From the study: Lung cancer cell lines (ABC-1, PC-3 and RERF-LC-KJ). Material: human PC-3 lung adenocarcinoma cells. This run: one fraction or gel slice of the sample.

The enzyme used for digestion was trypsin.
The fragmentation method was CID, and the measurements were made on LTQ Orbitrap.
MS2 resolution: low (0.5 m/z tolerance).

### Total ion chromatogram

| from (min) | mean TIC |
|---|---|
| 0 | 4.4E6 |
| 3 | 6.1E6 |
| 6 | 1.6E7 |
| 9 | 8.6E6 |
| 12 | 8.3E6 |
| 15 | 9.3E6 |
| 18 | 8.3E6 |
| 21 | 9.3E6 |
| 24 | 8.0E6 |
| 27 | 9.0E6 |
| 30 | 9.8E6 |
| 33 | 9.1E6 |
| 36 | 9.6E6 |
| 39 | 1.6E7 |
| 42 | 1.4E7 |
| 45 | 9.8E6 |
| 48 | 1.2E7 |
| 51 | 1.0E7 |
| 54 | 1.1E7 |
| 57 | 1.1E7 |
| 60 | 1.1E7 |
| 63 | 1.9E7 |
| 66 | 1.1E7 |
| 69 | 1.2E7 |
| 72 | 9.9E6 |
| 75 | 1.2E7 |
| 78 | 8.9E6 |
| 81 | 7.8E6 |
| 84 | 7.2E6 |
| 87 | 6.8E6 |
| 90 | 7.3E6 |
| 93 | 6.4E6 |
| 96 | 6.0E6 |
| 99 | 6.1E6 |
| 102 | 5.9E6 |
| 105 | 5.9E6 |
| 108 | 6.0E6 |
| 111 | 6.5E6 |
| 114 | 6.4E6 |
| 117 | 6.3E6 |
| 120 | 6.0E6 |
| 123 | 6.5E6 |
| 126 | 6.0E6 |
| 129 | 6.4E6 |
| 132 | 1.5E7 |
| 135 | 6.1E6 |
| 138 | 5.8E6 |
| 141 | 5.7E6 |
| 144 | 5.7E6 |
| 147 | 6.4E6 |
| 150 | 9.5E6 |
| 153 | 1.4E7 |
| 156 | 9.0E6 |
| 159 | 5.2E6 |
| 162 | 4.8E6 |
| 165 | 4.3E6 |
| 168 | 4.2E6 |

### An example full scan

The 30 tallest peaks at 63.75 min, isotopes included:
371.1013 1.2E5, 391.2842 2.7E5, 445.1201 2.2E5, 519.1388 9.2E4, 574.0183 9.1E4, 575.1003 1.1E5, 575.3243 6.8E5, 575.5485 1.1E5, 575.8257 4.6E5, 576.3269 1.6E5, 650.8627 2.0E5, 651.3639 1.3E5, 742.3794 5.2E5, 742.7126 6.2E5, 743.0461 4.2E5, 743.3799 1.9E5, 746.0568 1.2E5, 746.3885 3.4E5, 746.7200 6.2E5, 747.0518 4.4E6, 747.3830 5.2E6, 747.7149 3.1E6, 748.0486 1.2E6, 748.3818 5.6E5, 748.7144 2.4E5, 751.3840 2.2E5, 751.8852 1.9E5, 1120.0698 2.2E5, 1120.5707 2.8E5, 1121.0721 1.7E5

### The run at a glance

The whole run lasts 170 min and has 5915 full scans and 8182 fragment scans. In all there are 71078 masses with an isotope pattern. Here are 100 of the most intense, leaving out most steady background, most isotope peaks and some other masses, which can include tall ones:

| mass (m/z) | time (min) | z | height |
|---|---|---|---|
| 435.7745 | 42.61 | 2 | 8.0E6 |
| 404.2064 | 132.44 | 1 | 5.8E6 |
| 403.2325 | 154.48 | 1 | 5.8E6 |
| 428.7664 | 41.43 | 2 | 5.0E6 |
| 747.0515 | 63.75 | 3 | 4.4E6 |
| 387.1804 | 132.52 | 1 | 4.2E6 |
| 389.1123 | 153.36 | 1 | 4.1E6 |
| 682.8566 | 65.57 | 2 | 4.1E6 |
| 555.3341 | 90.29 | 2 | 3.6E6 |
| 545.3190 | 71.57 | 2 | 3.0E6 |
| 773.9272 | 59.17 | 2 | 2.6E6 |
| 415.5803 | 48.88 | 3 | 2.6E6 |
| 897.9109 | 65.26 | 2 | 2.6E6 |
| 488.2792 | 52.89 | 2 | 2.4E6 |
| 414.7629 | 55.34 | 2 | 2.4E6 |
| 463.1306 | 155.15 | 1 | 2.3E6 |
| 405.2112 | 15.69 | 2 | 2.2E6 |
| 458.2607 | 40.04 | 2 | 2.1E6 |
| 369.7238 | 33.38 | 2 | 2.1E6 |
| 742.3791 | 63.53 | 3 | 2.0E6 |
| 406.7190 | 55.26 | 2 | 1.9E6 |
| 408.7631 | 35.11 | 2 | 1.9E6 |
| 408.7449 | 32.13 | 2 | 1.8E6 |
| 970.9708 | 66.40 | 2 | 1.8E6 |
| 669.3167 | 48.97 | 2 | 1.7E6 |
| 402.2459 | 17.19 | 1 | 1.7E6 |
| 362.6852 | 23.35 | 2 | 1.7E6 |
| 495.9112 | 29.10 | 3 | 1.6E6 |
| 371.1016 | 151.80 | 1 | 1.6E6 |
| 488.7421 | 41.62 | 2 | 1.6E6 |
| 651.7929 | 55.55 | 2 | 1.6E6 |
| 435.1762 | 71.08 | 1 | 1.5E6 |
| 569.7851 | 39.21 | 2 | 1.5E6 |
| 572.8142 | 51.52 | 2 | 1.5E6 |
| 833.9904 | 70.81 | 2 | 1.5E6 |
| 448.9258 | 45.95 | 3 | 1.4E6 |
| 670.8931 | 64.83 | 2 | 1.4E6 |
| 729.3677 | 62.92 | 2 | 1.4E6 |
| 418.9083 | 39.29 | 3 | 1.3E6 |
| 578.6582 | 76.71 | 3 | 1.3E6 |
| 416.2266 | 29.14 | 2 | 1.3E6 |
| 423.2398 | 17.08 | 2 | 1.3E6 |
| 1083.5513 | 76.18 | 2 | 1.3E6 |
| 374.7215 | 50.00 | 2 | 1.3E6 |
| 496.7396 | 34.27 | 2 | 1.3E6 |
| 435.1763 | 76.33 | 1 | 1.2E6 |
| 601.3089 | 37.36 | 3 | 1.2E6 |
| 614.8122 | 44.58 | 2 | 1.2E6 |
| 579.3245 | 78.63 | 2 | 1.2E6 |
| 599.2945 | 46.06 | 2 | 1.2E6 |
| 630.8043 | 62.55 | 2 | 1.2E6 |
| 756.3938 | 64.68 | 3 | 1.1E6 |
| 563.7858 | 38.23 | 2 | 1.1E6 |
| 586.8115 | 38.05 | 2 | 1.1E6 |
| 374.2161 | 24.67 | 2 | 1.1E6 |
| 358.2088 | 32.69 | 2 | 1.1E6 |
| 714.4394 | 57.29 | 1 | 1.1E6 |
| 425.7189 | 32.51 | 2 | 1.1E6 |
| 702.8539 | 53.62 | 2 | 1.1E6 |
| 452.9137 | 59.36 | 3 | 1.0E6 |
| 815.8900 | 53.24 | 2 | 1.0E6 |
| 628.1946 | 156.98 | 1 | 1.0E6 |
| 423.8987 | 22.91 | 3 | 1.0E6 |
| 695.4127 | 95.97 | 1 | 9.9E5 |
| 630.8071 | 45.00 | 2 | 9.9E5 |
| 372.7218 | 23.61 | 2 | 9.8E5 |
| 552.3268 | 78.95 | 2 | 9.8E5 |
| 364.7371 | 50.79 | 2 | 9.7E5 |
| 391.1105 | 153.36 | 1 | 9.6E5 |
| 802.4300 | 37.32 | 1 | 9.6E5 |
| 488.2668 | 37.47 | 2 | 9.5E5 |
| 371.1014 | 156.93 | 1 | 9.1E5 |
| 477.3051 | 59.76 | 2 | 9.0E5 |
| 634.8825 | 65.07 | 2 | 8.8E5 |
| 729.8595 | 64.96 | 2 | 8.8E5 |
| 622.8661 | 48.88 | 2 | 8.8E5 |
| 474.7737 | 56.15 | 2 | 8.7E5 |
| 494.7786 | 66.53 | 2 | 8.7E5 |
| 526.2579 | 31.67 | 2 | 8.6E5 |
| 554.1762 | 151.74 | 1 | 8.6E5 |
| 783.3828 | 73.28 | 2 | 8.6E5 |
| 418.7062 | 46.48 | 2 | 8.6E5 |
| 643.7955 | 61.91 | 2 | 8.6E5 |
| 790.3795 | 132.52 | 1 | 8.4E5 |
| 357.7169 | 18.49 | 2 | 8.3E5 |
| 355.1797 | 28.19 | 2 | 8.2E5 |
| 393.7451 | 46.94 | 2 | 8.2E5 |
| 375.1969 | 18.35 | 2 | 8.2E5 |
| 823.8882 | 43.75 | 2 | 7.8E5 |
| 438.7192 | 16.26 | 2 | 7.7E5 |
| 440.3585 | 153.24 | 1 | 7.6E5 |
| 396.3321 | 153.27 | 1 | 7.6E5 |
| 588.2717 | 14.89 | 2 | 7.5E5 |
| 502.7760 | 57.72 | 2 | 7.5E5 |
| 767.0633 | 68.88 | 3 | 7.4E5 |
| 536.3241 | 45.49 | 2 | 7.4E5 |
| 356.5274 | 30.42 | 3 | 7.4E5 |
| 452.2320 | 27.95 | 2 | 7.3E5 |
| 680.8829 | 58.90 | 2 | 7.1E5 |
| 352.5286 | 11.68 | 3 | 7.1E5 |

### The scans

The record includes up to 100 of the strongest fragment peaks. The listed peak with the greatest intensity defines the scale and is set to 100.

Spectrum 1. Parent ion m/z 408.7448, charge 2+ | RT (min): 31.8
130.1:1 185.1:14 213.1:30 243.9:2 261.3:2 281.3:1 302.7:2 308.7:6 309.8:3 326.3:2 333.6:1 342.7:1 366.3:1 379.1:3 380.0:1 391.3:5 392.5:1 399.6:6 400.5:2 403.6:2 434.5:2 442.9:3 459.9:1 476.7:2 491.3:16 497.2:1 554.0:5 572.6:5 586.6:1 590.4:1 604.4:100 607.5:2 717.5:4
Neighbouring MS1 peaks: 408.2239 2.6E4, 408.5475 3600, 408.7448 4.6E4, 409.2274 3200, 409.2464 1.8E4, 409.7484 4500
Best match: VLLGETGK
Match confidence: highly likely
Protein: Small ribosomal subunit protein uS17 (RPS11, P62280)
Matched peaks:
m/z 185.1: a2
m/z 213.1: b2
m/z 302.7: y6^2
m/z 326.3: b3
m/z 491.3: y5
m/z 604.4: y6
m/z 717.5: y7

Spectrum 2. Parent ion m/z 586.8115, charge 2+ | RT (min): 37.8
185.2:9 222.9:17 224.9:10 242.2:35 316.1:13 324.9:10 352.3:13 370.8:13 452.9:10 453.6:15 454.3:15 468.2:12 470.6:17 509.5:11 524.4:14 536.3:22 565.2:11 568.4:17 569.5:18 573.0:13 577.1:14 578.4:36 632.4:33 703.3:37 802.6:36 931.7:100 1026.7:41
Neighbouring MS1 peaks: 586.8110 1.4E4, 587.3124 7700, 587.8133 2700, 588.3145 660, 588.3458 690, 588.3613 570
Best match: IQEVADELQK
Match confidence: almost certain
Protein: ADP-ribosylation factor 4 (ARF4, P18085)
Matched peaks:
m/z 242.2: b2
m/z 352.3: y6^2
m/z 524.4: b5-NH3
m/z 632.4: y5
m/z 703.3: y6
m/z 802.6: y7
m/z 931.7: y8
m/z 1026.7: b9

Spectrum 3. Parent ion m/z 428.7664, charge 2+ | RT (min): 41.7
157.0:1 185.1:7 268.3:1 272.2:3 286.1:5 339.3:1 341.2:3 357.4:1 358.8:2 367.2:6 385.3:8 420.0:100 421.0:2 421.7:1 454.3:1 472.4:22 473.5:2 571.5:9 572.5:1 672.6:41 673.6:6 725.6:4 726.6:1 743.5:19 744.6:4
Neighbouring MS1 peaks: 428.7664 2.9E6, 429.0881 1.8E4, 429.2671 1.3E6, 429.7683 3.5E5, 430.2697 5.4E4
Best match: LASLSPLR
Match confidence: almost certain
Protein: Putative protein FAM90A2P (FAM90A2P, Q658T7) (or a close relative)
Matched peaks:
m/z 185.1: b2
m/z 272.2: b3
m/z 385.3: y3 or b4
m/z 420.0: precursor-H2O^2
m/z 472.4: y4 or b5
m/z 672.6: y6
m/z 673.6: y6 isotope
m/z 725.6: y7-H2O
m/z 743.5: y7
m/z 744.6: y7 isotope

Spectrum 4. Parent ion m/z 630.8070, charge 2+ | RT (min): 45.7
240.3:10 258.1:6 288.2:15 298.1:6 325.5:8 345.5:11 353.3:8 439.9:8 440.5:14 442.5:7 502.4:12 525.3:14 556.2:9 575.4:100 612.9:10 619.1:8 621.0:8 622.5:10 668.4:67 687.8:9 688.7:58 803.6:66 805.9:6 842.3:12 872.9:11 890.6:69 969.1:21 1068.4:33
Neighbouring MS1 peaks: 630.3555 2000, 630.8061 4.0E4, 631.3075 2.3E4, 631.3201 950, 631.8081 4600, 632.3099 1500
Best match: EQISDIDDAVR
Match confidence: almost certain
Protein: Activated RNA polymerase II transcriptional coactivator p15 (SUB1, P53999)
Matched peaks:
m/z 240.3: b2-H2O
m/z 258.1: b2
m/z 288.2: y5^2
m/z 345.5: y3
m/z 353.3: b3-H2O
m/z 440.5: b4-H2O
m/z 442.5: y4-H2O
m/z 502.4: y9^2
m/z 575.4: y5
m/z 688.7: y6
m/z 803.6: y7
m/z 890.6: y8

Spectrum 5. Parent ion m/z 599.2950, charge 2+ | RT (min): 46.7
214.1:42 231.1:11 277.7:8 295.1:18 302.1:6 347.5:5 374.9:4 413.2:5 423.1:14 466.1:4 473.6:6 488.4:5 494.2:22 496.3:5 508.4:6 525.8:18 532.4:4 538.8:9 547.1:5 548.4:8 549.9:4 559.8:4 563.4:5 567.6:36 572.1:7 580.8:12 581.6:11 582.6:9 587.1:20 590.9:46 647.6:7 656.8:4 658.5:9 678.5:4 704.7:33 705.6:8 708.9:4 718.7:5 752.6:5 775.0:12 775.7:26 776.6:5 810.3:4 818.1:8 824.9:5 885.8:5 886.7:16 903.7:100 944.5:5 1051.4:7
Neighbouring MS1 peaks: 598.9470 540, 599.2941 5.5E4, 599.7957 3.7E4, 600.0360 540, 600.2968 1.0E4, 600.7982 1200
Best match: FM[Oxidation]QASEDLLK
Match confidence: almost certain
Protein: Isoform 3 of Nucleoside diphosphate kinase B (NME2, P22392-2) (or a close relative)
Matched peaks:
m/z 295.1: b2
m/z 423.1: b3
m/z 466.1: a4
m/z 488.4: y4
m/z 494.2: b4
m/z 525.8: y9^2
m/z 704.7: y6
m/z 705.6: y6 isotope
m/z 775.7: y7
m/z 776.6: y7 isotope
m/z 903.7: y8
m/z 1051.4: b9

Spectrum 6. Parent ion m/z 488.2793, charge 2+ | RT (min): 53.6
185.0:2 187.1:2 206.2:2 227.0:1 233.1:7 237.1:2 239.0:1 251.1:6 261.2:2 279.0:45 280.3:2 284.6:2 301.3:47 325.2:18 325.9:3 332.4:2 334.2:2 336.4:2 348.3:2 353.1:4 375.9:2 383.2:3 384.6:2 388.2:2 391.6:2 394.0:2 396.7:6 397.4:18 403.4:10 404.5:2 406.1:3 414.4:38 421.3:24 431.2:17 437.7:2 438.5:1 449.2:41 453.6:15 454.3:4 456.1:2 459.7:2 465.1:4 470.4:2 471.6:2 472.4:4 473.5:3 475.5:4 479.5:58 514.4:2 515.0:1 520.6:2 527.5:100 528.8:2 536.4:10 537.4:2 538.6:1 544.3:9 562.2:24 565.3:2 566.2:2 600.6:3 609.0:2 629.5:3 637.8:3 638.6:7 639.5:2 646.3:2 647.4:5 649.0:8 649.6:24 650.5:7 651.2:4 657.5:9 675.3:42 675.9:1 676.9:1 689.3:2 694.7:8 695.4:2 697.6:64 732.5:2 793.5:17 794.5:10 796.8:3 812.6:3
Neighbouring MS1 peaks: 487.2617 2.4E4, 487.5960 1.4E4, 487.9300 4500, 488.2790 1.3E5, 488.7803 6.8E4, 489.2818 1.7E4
Best match: YDGIILPGK
Match confidence: almost certain
Protein: Large ribosomal subunit protein uL5 (RPL11, P62913)
Matched peaks:
m/z 251.1: a2
m/z 261.2: b2-H2O
m/z 279.0: b2
m/z 301.3: y3
m/z 414.4: y4
m/z 421.3: a4
m/z 431.2: b4-H2O
m/z 449.2: b4
m/z 479.5: precursor-H2O^2
m/z 527.5: y5
m/z 544.3: b5-H2O
m/z 562.2: b5
m/z 657.5: b6-H2O
m/z 675.3: b6
m/z 697.6: y7
m/z 812.6: y8

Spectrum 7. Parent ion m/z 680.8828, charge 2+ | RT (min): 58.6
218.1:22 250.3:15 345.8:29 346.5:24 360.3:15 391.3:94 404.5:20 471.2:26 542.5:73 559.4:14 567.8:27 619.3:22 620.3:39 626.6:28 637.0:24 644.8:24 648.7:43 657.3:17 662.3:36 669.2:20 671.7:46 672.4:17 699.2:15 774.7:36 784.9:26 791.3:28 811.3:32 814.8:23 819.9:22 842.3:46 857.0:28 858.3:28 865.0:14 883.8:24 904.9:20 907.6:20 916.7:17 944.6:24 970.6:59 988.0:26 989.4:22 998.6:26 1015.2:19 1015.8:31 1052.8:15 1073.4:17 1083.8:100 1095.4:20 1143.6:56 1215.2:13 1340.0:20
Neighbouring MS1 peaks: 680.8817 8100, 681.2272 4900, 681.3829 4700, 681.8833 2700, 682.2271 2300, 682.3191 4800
Best match: NYIQGINLVQAK
Match confidence: almost certain
Protein: Large ribosomal subunit protein bL12m (MRPL12, P52815)
Matched peaks:
m/z 218.1: y2
m/z 250.3: a2
m/z 346.5: y3
m/z 391.3: b3
m/z 542.5: y10^2
m/z 559.4: b5-NH3
m/z 671.7: precursor-H2O^2
m/z 842.3: y8
m/z 916.7: b8
m/z 970.6: y9
m/z 998.6: b9-NH3
m/z 1015.8: b9
m/z 1083.8: y10
m/z 1143.6: b10

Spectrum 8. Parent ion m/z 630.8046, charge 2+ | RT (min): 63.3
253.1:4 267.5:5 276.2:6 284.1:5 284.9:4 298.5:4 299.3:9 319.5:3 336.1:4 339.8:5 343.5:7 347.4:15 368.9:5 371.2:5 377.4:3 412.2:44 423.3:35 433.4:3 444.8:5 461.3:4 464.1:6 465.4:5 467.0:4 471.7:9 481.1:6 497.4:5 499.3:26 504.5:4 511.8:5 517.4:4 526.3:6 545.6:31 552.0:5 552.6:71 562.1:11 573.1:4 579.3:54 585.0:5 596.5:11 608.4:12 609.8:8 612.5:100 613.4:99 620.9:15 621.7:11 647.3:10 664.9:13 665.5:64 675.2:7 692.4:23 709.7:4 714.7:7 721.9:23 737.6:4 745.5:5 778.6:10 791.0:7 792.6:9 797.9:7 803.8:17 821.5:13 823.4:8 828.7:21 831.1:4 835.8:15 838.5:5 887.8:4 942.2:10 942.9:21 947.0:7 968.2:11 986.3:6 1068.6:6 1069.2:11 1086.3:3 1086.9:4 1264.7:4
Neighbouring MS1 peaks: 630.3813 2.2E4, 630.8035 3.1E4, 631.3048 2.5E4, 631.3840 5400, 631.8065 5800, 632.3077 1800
Best match: GNFNYIEFTR
Match confidence: almost certain
Protein: Myosin regulatory light chain 12A (MYL12A, P19105) (or a close relative)
Matched peaks:
m/z 276.2: y2
m/z 423.3: y3
m/z 433.4: b4
m/z 545.6: y8^2
m/z 552.6: y4
m/z 596.5: b5
m/z 665.5: y5
m/z 692.4: b6-NH3
m/z 821.5: b7-NH3
m/z 828.7: y6
m/z 838.5: b7
m/z 942.9: y7
m/z 1068.6: b9-H2O

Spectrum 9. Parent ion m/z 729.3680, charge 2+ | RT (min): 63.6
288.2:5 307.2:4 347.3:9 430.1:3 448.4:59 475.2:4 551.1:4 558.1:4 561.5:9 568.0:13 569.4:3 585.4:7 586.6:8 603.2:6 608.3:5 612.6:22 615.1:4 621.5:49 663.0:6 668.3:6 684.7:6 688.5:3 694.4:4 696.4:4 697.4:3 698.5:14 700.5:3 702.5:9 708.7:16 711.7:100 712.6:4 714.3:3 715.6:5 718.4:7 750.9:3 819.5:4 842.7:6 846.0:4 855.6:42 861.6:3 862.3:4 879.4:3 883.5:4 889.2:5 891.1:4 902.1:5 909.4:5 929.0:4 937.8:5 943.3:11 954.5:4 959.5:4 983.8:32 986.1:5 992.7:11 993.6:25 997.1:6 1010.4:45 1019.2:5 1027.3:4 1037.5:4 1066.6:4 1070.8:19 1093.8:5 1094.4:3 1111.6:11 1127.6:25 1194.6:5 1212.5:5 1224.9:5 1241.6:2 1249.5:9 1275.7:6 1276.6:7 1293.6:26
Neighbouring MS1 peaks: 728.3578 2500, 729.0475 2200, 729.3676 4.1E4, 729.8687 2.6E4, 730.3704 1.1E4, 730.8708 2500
Best match: DTNGSQFFITTVK
Match confidence: almost certain
Protein: Peptidyl-prolyl cis-trans isomerase B (PPIB, P23284)
Matched peaks:
m/z 347.3: y3
m/z 448.4: y4
m/z 475.2: b5
m/z 561.5: y5
m/z 585.4: b6-H2O
m/z 603.2: b6
m/z 612.6: y11-H2O^2
m/z 621.5: y11^2
m/z 708.7: y6
m/z 855.6: y7
m/z 879.4: b8-H2O
m/z 983.8: y8
m/z 992.7: b9-H2O
m/z 993.6: b9-NH3
m/z 1010.4: b9
m/z 1070.8: y9
m/z 1111.6: b10
m/z 1127.6: y10
m/z 1194.6: b11-H2O
m/z 1241.6: y11
m/z 1293.6: b12-H2O

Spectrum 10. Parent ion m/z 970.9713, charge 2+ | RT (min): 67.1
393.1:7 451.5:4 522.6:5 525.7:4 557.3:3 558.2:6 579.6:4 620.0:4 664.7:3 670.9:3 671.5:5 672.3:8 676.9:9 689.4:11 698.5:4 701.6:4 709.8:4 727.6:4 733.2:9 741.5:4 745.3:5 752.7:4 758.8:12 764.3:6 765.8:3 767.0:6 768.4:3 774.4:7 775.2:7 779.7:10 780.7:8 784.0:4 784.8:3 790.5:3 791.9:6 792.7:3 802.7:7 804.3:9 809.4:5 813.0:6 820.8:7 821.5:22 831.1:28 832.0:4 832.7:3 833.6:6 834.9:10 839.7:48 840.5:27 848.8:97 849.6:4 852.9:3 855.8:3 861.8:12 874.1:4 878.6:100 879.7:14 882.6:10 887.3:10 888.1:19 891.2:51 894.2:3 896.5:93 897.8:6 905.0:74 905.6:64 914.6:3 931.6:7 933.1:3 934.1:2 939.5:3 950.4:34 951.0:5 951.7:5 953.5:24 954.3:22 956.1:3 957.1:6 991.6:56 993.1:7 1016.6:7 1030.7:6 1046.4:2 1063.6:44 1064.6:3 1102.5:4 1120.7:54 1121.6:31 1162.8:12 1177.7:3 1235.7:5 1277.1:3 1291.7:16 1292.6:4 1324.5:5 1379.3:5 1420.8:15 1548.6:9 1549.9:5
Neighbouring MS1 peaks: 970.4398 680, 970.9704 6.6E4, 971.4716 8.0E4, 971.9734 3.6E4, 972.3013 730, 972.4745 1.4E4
Best match: LGEHNIDVLEGNEQFIN
Match confidence: almost certain
Protein: Trypsin (P00761, Sus scrofa), a common contaminant
Matched peaks:
m/z 821.5: y7
m/z 848.8: b15^2
m/z 878.6: b8
m/z 879.7: b8 isotope
m/z 905.0: b16^2
m/z 950.4: y8
m/z 991.6: b9
m/z 1063.6: y9
m/z 1064.6: y9 isotope
m/z 1120.7: b10
m/z 1121.6: b10 isotope
m/z 1162.8: y10
m/z 1177.7: b11
m/z 1291.7: b12
m/z 1292.6: b12 isotope
m/z 1420.8: b13

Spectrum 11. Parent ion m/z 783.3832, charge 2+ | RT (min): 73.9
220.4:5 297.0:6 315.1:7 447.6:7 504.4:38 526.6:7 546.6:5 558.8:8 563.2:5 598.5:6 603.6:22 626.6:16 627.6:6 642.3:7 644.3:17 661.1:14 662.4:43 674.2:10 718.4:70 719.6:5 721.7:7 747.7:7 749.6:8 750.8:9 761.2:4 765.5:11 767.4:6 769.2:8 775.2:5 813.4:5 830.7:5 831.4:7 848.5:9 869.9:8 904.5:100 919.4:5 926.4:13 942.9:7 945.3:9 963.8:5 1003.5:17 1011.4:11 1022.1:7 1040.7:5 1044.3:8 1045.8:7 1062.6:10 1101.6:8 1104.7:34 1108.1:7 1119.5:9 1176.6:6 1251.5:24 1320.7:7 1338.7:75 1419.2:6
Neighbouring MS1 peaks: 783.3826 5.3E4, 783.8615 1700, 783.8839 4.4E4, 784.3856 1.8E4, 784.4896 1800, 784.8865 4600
Best match: NISFTVWDVGGQDK
Match confidence: almost certain
Protein: ADP-ribosylation factor 1 (ARF1, P84077) (or a close relative)
Matched peaks:
m/z 504.4: y5
m/z 563.2: b5
m/z 626.6: y11^2
m/z 644.3: b6-H2O
m/z 661.1: y12-H2O^2
m/z 662.4: b6
m/z 718.4: y7
m/z 719.6: y7 isotope
m/z 831.4: b7-NH3
m/z 848.5: b7
m/z 904.5: y8
m/z 1003.5: y9
m/z 1062.6: b9
m/z 1101.6: b10-H2O
m/z 1104.7: y10
m/z 1176.6: b11
m/z 1251.5: y11
m/z 1320.7: y12-H2O
m/z 1338.7: y12

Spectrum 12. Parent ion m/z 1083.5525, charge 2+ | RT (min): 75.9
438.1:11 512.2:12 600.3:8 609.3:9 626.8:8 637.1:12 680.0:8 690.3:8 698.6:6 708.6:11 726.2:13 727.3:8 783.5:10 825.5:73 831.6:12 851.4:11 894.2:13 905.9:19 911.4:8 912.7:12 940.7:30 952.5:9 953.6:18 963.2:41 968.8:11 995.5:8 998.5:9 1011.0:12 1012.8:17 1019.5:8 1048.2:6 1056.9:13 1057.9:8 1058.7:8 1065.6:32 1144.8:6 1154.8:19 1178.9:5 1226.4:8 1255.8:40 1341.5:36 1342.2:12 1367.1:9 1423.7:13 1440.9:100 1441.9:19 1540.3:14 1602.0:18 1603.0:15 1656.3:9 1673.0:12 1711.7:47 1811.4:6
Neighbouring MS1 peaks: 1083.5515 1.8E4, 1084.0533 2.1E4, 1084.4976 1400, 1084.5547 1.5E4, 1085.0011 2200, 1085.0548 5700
Best match: EILVGDVGQTVDDPYATFVK
Match confidence: almost certain
Protein: Cofilin-1 (CFL1, P23528)
Matched peaks:
m/z 698.6: a7
m/z 708.6: b7-H2O
m/z 783.5: b8
m/z 825.5: y7
m/z 940.7: y8
m/z 953.6: y18-H2O^2
m/z 1012.8: b10
m/z 1019.5: y19^2
m/z 1154.8: y10
m/z 1255.8: y11
m/z 1440.9: y13
m/z 1441.9: y13 isotope
m/z 1602.0: b15
m/z 1603.0: b15 isotope
m/z 1673.0: b16

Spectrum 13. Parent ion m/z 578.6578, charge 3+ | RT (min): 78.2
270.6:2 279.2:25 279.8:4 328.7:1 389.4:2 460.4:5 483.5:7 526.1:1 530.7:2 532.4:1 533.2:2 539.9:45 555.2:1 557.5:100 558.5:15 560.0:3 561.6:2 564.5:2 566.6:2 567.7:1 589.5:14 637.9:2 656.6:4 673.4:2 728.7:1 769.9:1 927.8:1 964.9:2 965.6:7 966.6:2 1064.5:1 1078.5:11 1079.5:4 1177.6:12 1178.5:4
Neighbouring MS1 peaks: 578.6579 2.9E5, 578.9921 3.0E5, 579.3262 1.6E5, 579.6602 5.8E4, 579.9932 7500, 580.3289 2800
Best match: DYLHLPPEIVPATLR
Match confidence: highly likely
Protein: Small ribosomal subunit protein eS10 (RPS10, P46783)
Matched peaks:
m/z 279.2: b2
m/z 389.4: y3
m/z 460.4: y4
m/z 483.5: b8^2
m/z 539.9: b9^2
m/z 557.5: y5
m/z 558.5: y5 isotope
m/z 589.5: b10^2
m/z 637.9: b11^2
m/z 656.6: y6
m/z 673.4: b12^2
m/z 965.6: b8
m/z 966.6: b8 isotope
m/z 1078.5: b9
m/z 1079.5: b9 isotope
m/z 1177.6: b10
m/z 1178.5: b10 isotope

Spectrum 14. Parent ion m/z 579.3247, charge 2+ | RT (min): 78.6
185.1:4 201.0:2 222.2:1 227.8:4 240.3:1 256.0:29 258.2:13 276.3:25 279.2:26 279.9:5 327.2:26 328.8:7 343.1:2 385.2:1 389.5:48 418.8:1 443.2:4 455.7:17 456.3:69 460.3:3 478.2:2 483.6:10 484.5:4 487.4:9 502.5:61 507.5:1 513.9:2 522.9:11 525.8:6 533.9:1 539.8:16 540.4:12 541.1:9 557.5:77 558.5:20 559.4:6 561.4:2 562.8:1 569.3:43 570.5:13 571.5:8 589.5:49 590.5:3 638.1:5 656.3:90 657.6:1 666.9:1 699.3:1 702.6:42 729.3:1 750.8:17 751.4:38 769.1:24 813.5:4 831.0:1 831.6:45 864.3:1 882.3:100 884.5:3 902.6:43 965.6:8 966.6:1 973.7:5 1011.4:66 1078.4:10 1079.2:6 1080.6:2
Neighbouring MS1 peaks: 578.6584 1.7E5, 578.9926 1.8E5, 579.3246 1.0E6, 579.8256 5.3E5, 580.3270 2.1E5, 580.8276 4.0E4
Best match: [Acetyl]-AAAAELSLLEK
Match confidence: almost certain
Protein: Eukaryotic translation elongation factor 1 epsilon-1 (EEF1E1, O43324)
Matched peaks:
m/z 185.1: b2
m/z 256.0: b3
m/z 258.2: y2-H2O
m/z 276.3: y2
m/z 327.2: b4
m/z 389.5: y3
m/z 456.3: b5
m/z 487.4: y9^2
m/z 502.5: y4
m/z 522.9: y10^2
m/z 569.3: b6
m/z 589.5: y5
m/z 590.5: y5 isotope
m/z 656.3: b7
m/z 702.6: y6
m/z 751.4: b8-H2O
m/z 813.5: y7-H2O
m/z 831.6: y7
m/z 884.5: y8-H2O
m/z 902.6: y8
m/z 973.7: y9
m/z 1011.4: b10

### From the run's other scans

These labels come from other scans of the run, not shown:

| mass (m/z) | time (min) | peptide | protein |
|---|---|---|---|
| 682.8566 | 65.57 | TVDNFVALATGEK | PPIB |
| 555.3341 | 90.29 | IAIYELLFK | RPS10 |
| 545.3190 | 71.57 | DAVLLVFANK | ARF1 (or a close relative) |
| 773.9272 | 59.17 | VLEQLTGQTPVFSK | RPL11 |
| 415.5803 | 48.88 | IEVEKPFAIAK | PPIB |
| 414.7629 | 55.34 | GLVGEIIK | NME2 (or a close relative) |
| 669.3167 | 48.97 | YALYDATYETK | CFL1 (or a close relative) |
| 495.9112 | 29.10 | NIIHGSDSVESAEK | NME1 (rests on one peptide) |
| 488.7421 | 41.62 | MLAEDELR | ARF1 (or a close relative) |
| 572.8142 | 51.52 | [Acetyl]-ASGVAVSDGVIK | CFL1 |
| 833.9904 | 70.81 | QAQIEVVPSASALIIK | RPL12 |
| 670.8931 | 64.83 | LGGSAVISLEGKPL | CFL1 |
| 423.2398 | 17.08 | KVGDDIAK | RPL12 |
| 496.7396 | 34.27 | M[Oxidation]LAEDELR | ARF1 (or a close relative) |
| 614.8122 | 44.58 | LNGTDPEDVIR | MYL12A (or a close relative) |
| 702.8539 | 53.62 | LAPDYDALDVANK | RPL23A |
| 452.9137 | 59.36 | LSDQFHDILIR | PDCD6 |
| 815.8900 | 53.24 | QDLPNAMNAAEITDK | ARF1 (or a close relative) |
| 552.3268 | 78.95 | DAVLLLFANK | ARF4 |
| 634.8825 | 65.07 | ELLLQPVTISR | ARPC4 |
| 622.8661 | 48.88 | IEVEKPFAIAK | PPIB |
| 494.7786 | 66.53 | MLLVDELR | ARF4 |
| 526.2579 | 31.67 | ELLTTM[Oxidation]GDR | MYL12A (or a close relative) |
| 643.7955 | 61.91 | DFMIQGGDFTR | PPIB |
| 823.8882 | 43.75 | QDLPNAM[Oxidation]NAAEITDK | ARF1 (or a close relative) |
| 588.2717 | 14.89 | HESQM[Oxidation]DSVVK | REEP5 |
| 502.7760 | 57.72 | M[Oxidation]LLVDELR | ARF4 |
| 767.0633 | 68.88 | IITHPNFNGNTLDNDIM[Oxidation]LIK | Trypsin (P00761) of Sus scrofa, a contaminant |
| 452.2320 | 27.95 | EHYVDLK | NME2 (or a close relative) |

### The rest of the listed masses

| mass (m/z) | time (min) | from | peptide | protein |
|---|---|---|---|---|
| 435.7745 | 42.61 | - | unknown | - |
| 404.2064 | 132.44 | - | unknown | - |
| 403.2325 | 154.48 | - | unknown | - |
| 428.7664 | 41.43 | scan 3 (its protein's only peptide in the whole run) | LASLSPLR | FAM90A2P (or a close relative) (rests on one peptide) |
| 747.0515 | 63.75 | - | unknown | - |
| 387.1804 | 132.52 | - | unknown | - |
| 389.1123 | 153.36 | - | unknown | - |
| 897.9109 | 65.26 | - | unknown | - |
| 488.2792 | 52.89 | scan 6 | YDGIILPGK | RPL11 |
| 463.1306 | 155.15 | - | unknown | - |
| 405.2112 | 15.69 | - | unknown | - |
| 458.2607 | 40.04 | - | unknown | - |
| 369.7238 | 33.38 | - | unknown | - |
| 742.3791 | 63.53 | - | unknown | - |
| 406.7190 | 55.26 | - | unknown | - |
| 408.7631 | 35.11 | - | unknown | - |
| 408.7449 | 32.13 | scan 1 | VLLGETGK | RPS11 |
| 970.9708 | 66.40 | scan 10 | LGEHNIDVLEGNEQFIN | Trypsin (P00761) of Sus scrofa, a contaminant |
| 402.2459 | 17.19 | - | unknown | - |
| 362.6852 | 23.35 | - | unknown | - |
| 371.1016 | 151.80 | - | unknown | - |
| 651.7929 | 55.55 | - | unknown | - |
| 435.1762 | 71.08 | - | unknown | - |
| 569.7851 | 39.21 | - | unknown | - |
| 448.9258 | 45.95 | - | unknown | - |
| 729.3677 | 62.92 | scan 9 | DTNGSQFFITTVK | PPIB |
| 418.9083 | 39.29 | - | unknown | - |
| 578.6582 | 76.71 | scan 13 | DYLHLPPEIVPATLR | RPS10 |
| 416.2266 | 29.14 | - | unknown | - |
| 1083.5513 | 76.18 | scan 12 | EILVGDVGQTVDDPYATFVK | CFL1 |
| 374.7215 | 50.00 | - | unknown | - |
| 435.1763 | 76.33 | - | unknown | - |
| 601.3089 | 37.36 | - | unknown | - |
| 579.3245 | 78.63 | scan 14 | [Acetyl]-AAAAELSLLEK | EEF1E1 |
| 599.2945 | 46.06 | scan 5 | FM[Oxidation]QASEDLLK | NME2 (or a close relative) |
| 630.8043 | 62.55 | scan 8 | GNFNYIEFTR | MYL12A (or a close relative) |
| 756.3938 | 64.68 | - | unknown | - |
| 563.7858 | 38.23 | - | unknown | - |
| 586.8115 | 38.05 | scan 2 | IQEVADELQK | ARF4 |
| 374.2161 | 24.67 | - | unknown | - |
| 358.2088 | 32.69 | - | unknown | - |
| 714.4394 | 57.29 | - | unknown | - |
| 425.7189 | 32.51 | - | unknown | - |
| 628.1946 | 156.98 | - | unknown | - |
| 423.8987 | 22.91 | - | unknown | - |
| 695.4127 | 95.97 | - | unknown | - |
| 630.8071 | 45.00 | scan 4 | EQISDIDDAVR | SUB1 |
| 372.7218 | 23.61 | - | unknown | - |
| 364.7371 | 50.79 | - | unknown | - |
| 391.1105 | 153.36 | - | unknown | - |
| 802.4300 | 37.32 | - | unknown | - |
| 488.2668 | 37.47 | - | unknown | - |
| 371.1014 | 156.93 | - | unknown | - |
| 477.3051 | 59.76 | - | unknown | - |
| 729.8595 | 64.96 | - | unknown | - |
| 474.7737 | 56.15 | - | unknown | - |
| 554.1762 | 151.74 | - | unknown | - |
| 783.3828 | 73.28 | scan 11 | NISFTVWDVGGQDK | ARF1 (or a close relative) |
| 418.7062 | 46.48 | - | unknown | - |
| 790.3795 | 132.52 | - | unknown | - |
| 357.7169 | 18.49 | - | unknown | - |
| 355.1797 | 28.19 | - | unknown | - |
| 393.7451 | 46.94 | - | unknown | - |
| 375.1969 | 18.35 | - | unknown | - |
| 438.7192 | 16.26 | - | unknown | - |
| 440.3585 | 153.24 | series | likely an ethoxylated polymer, one of a series with steps of C2H4O | - |
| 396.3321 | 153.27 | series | likely an ethoxylated polymer, one of a series with steps of C2H4O | - |
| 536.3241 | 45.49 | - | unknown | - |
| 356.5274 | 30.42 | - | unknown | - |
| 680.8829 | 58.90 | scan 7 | NYIQGINLVQAK | MRPL12 |
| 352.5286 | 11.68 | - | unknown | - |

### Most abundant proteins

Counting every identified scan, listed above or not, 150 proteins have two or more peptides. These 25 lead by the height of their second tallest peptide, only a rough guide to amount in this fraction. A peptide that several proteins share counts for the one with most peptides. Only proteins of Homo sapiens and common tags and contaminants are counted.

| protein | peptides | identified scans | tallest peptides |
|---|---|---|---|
| Trypsin (P00761, Sus scrofa), a common contaminant | 7 | 18 | 6.8E6 3.0E6 1.8E6 |
| ADP-ribosylation factor 1 (ARF1, P84077) | 11 | 34 | 3.0E6 2.8E6 1.6E6 |
| Peptidyl-prolyl cis-trans isomerase B (PPIB, P23284) | 11 | 26 | 4.1E6 2.5E6 2.4E6 |
| Large ribosomal subunit protein uL5 (RPL11, P62913) | 4 | 8 | 2.6E6 2.4E6 2.7E5 |
| Cofilin-1 (CFL1, P23528) | 7 | 15 | 1.7E6 1.5E6 1.4E6 |
| Large ribosomal subunit protein uL11 (RPL12, P30050) | 5 | 10 | 2.0E6 1.5E6 1.3E6 |
| Small ribosomal subunit protein eS10 (RPS10, P46783) | 7 | 19 | 3.6E6 1.4E6 1.3E6 |
| Myosin regulatory light chain 12A (MYL12A, P19105) (or a close relative) | 8 | 20 | 1.4E6 1.2E6 1.2E6 |
| Isoform 3 of Nucleoside diphosphate kinase B (NME2, P22392-2) (or a close relative) | 9 | 18 | 2.4E6 1.2E6 7.3E5 |
| ADP-ribosylation factor 4 (ARF4, P18085) | 5 | 10 | 1.1E6 9.8E5 8.7E5 |
| Actin-related protein 2/3 complex subunit 4 (ARPC4, P59998) | 4 | 5 | 8.8E5 7.0E5 5.3E5 |
| Small ribosomal subunit protein uS17 (RPS11, P62280) | 3 | 3 | 1.8E6 7.0E5 0 |
| Activated RNA polymerase II transcriptional coactivator p15 (SUB1, P53999) | 4 | 9 | 9.9E5 6.9E5 2.6E5 |
| Receptor expression-enhancing protein 5 (REEP5, Q00765) | 2 | 4 | 7.5E5 6.9E5 |
| High mobility group protein HMG-I/HMG-Y (HMGA1, P17096) | 2 | 3 | 6.5E5 5.5E5 |
| Cold-inducible RNA-binding protein (CIRBP, Q14011) | 5 | 8 | 5.1E5 4.8E5 3.3E5 |
| Large ribosomal subunit protein uL24 (RPL26, P61254) | 5 | 6 | 5.4E5 4.7E5 4.3E5 |
| Large ribosomal subunit protein bL12m (MRPL12, P52815) | 6 | 8 | 7.1E5 4.4E5 2.6E5 |
| Eukaryotic translation elongation factor 1 epsilon-1 (EEF1E1, O43324) | 7 | 7 | 1.2E6 4.4E5 2.7E5 |
| Programmed cell death protein 6 (PDCD6, O75340) | 4 | 7 | 1.0E6 4.2E5 2.8E5 |
| Histone H4 (H4C1, P62805) | 4 | 5 | 9.1E5 4.2E5 8.4E4 |
| Cysteine and glycine-rich protein 1 (CSRP1, P21291) | 3 | 3 | 4.0E5 4.0E5 9.7E4 |
| NEDD8-conjugating enzyme Ubc12 (UBE2M, P61081) | 5 | 7 | 5.5E5 3.6E5 3.4E5 |
| Deoxyuridine 5'-triphosphate nucleotidohydrolase, mitochondrial (DUT, P33316) | 6 | 13 | 6.0E5 3.5E5 3.5E5 |
| Transmembrane emp24 domain-containing protein 10 (TMED10, P49755) | 4 | 5 | 8.9E5 3.4E5 4.3E4 |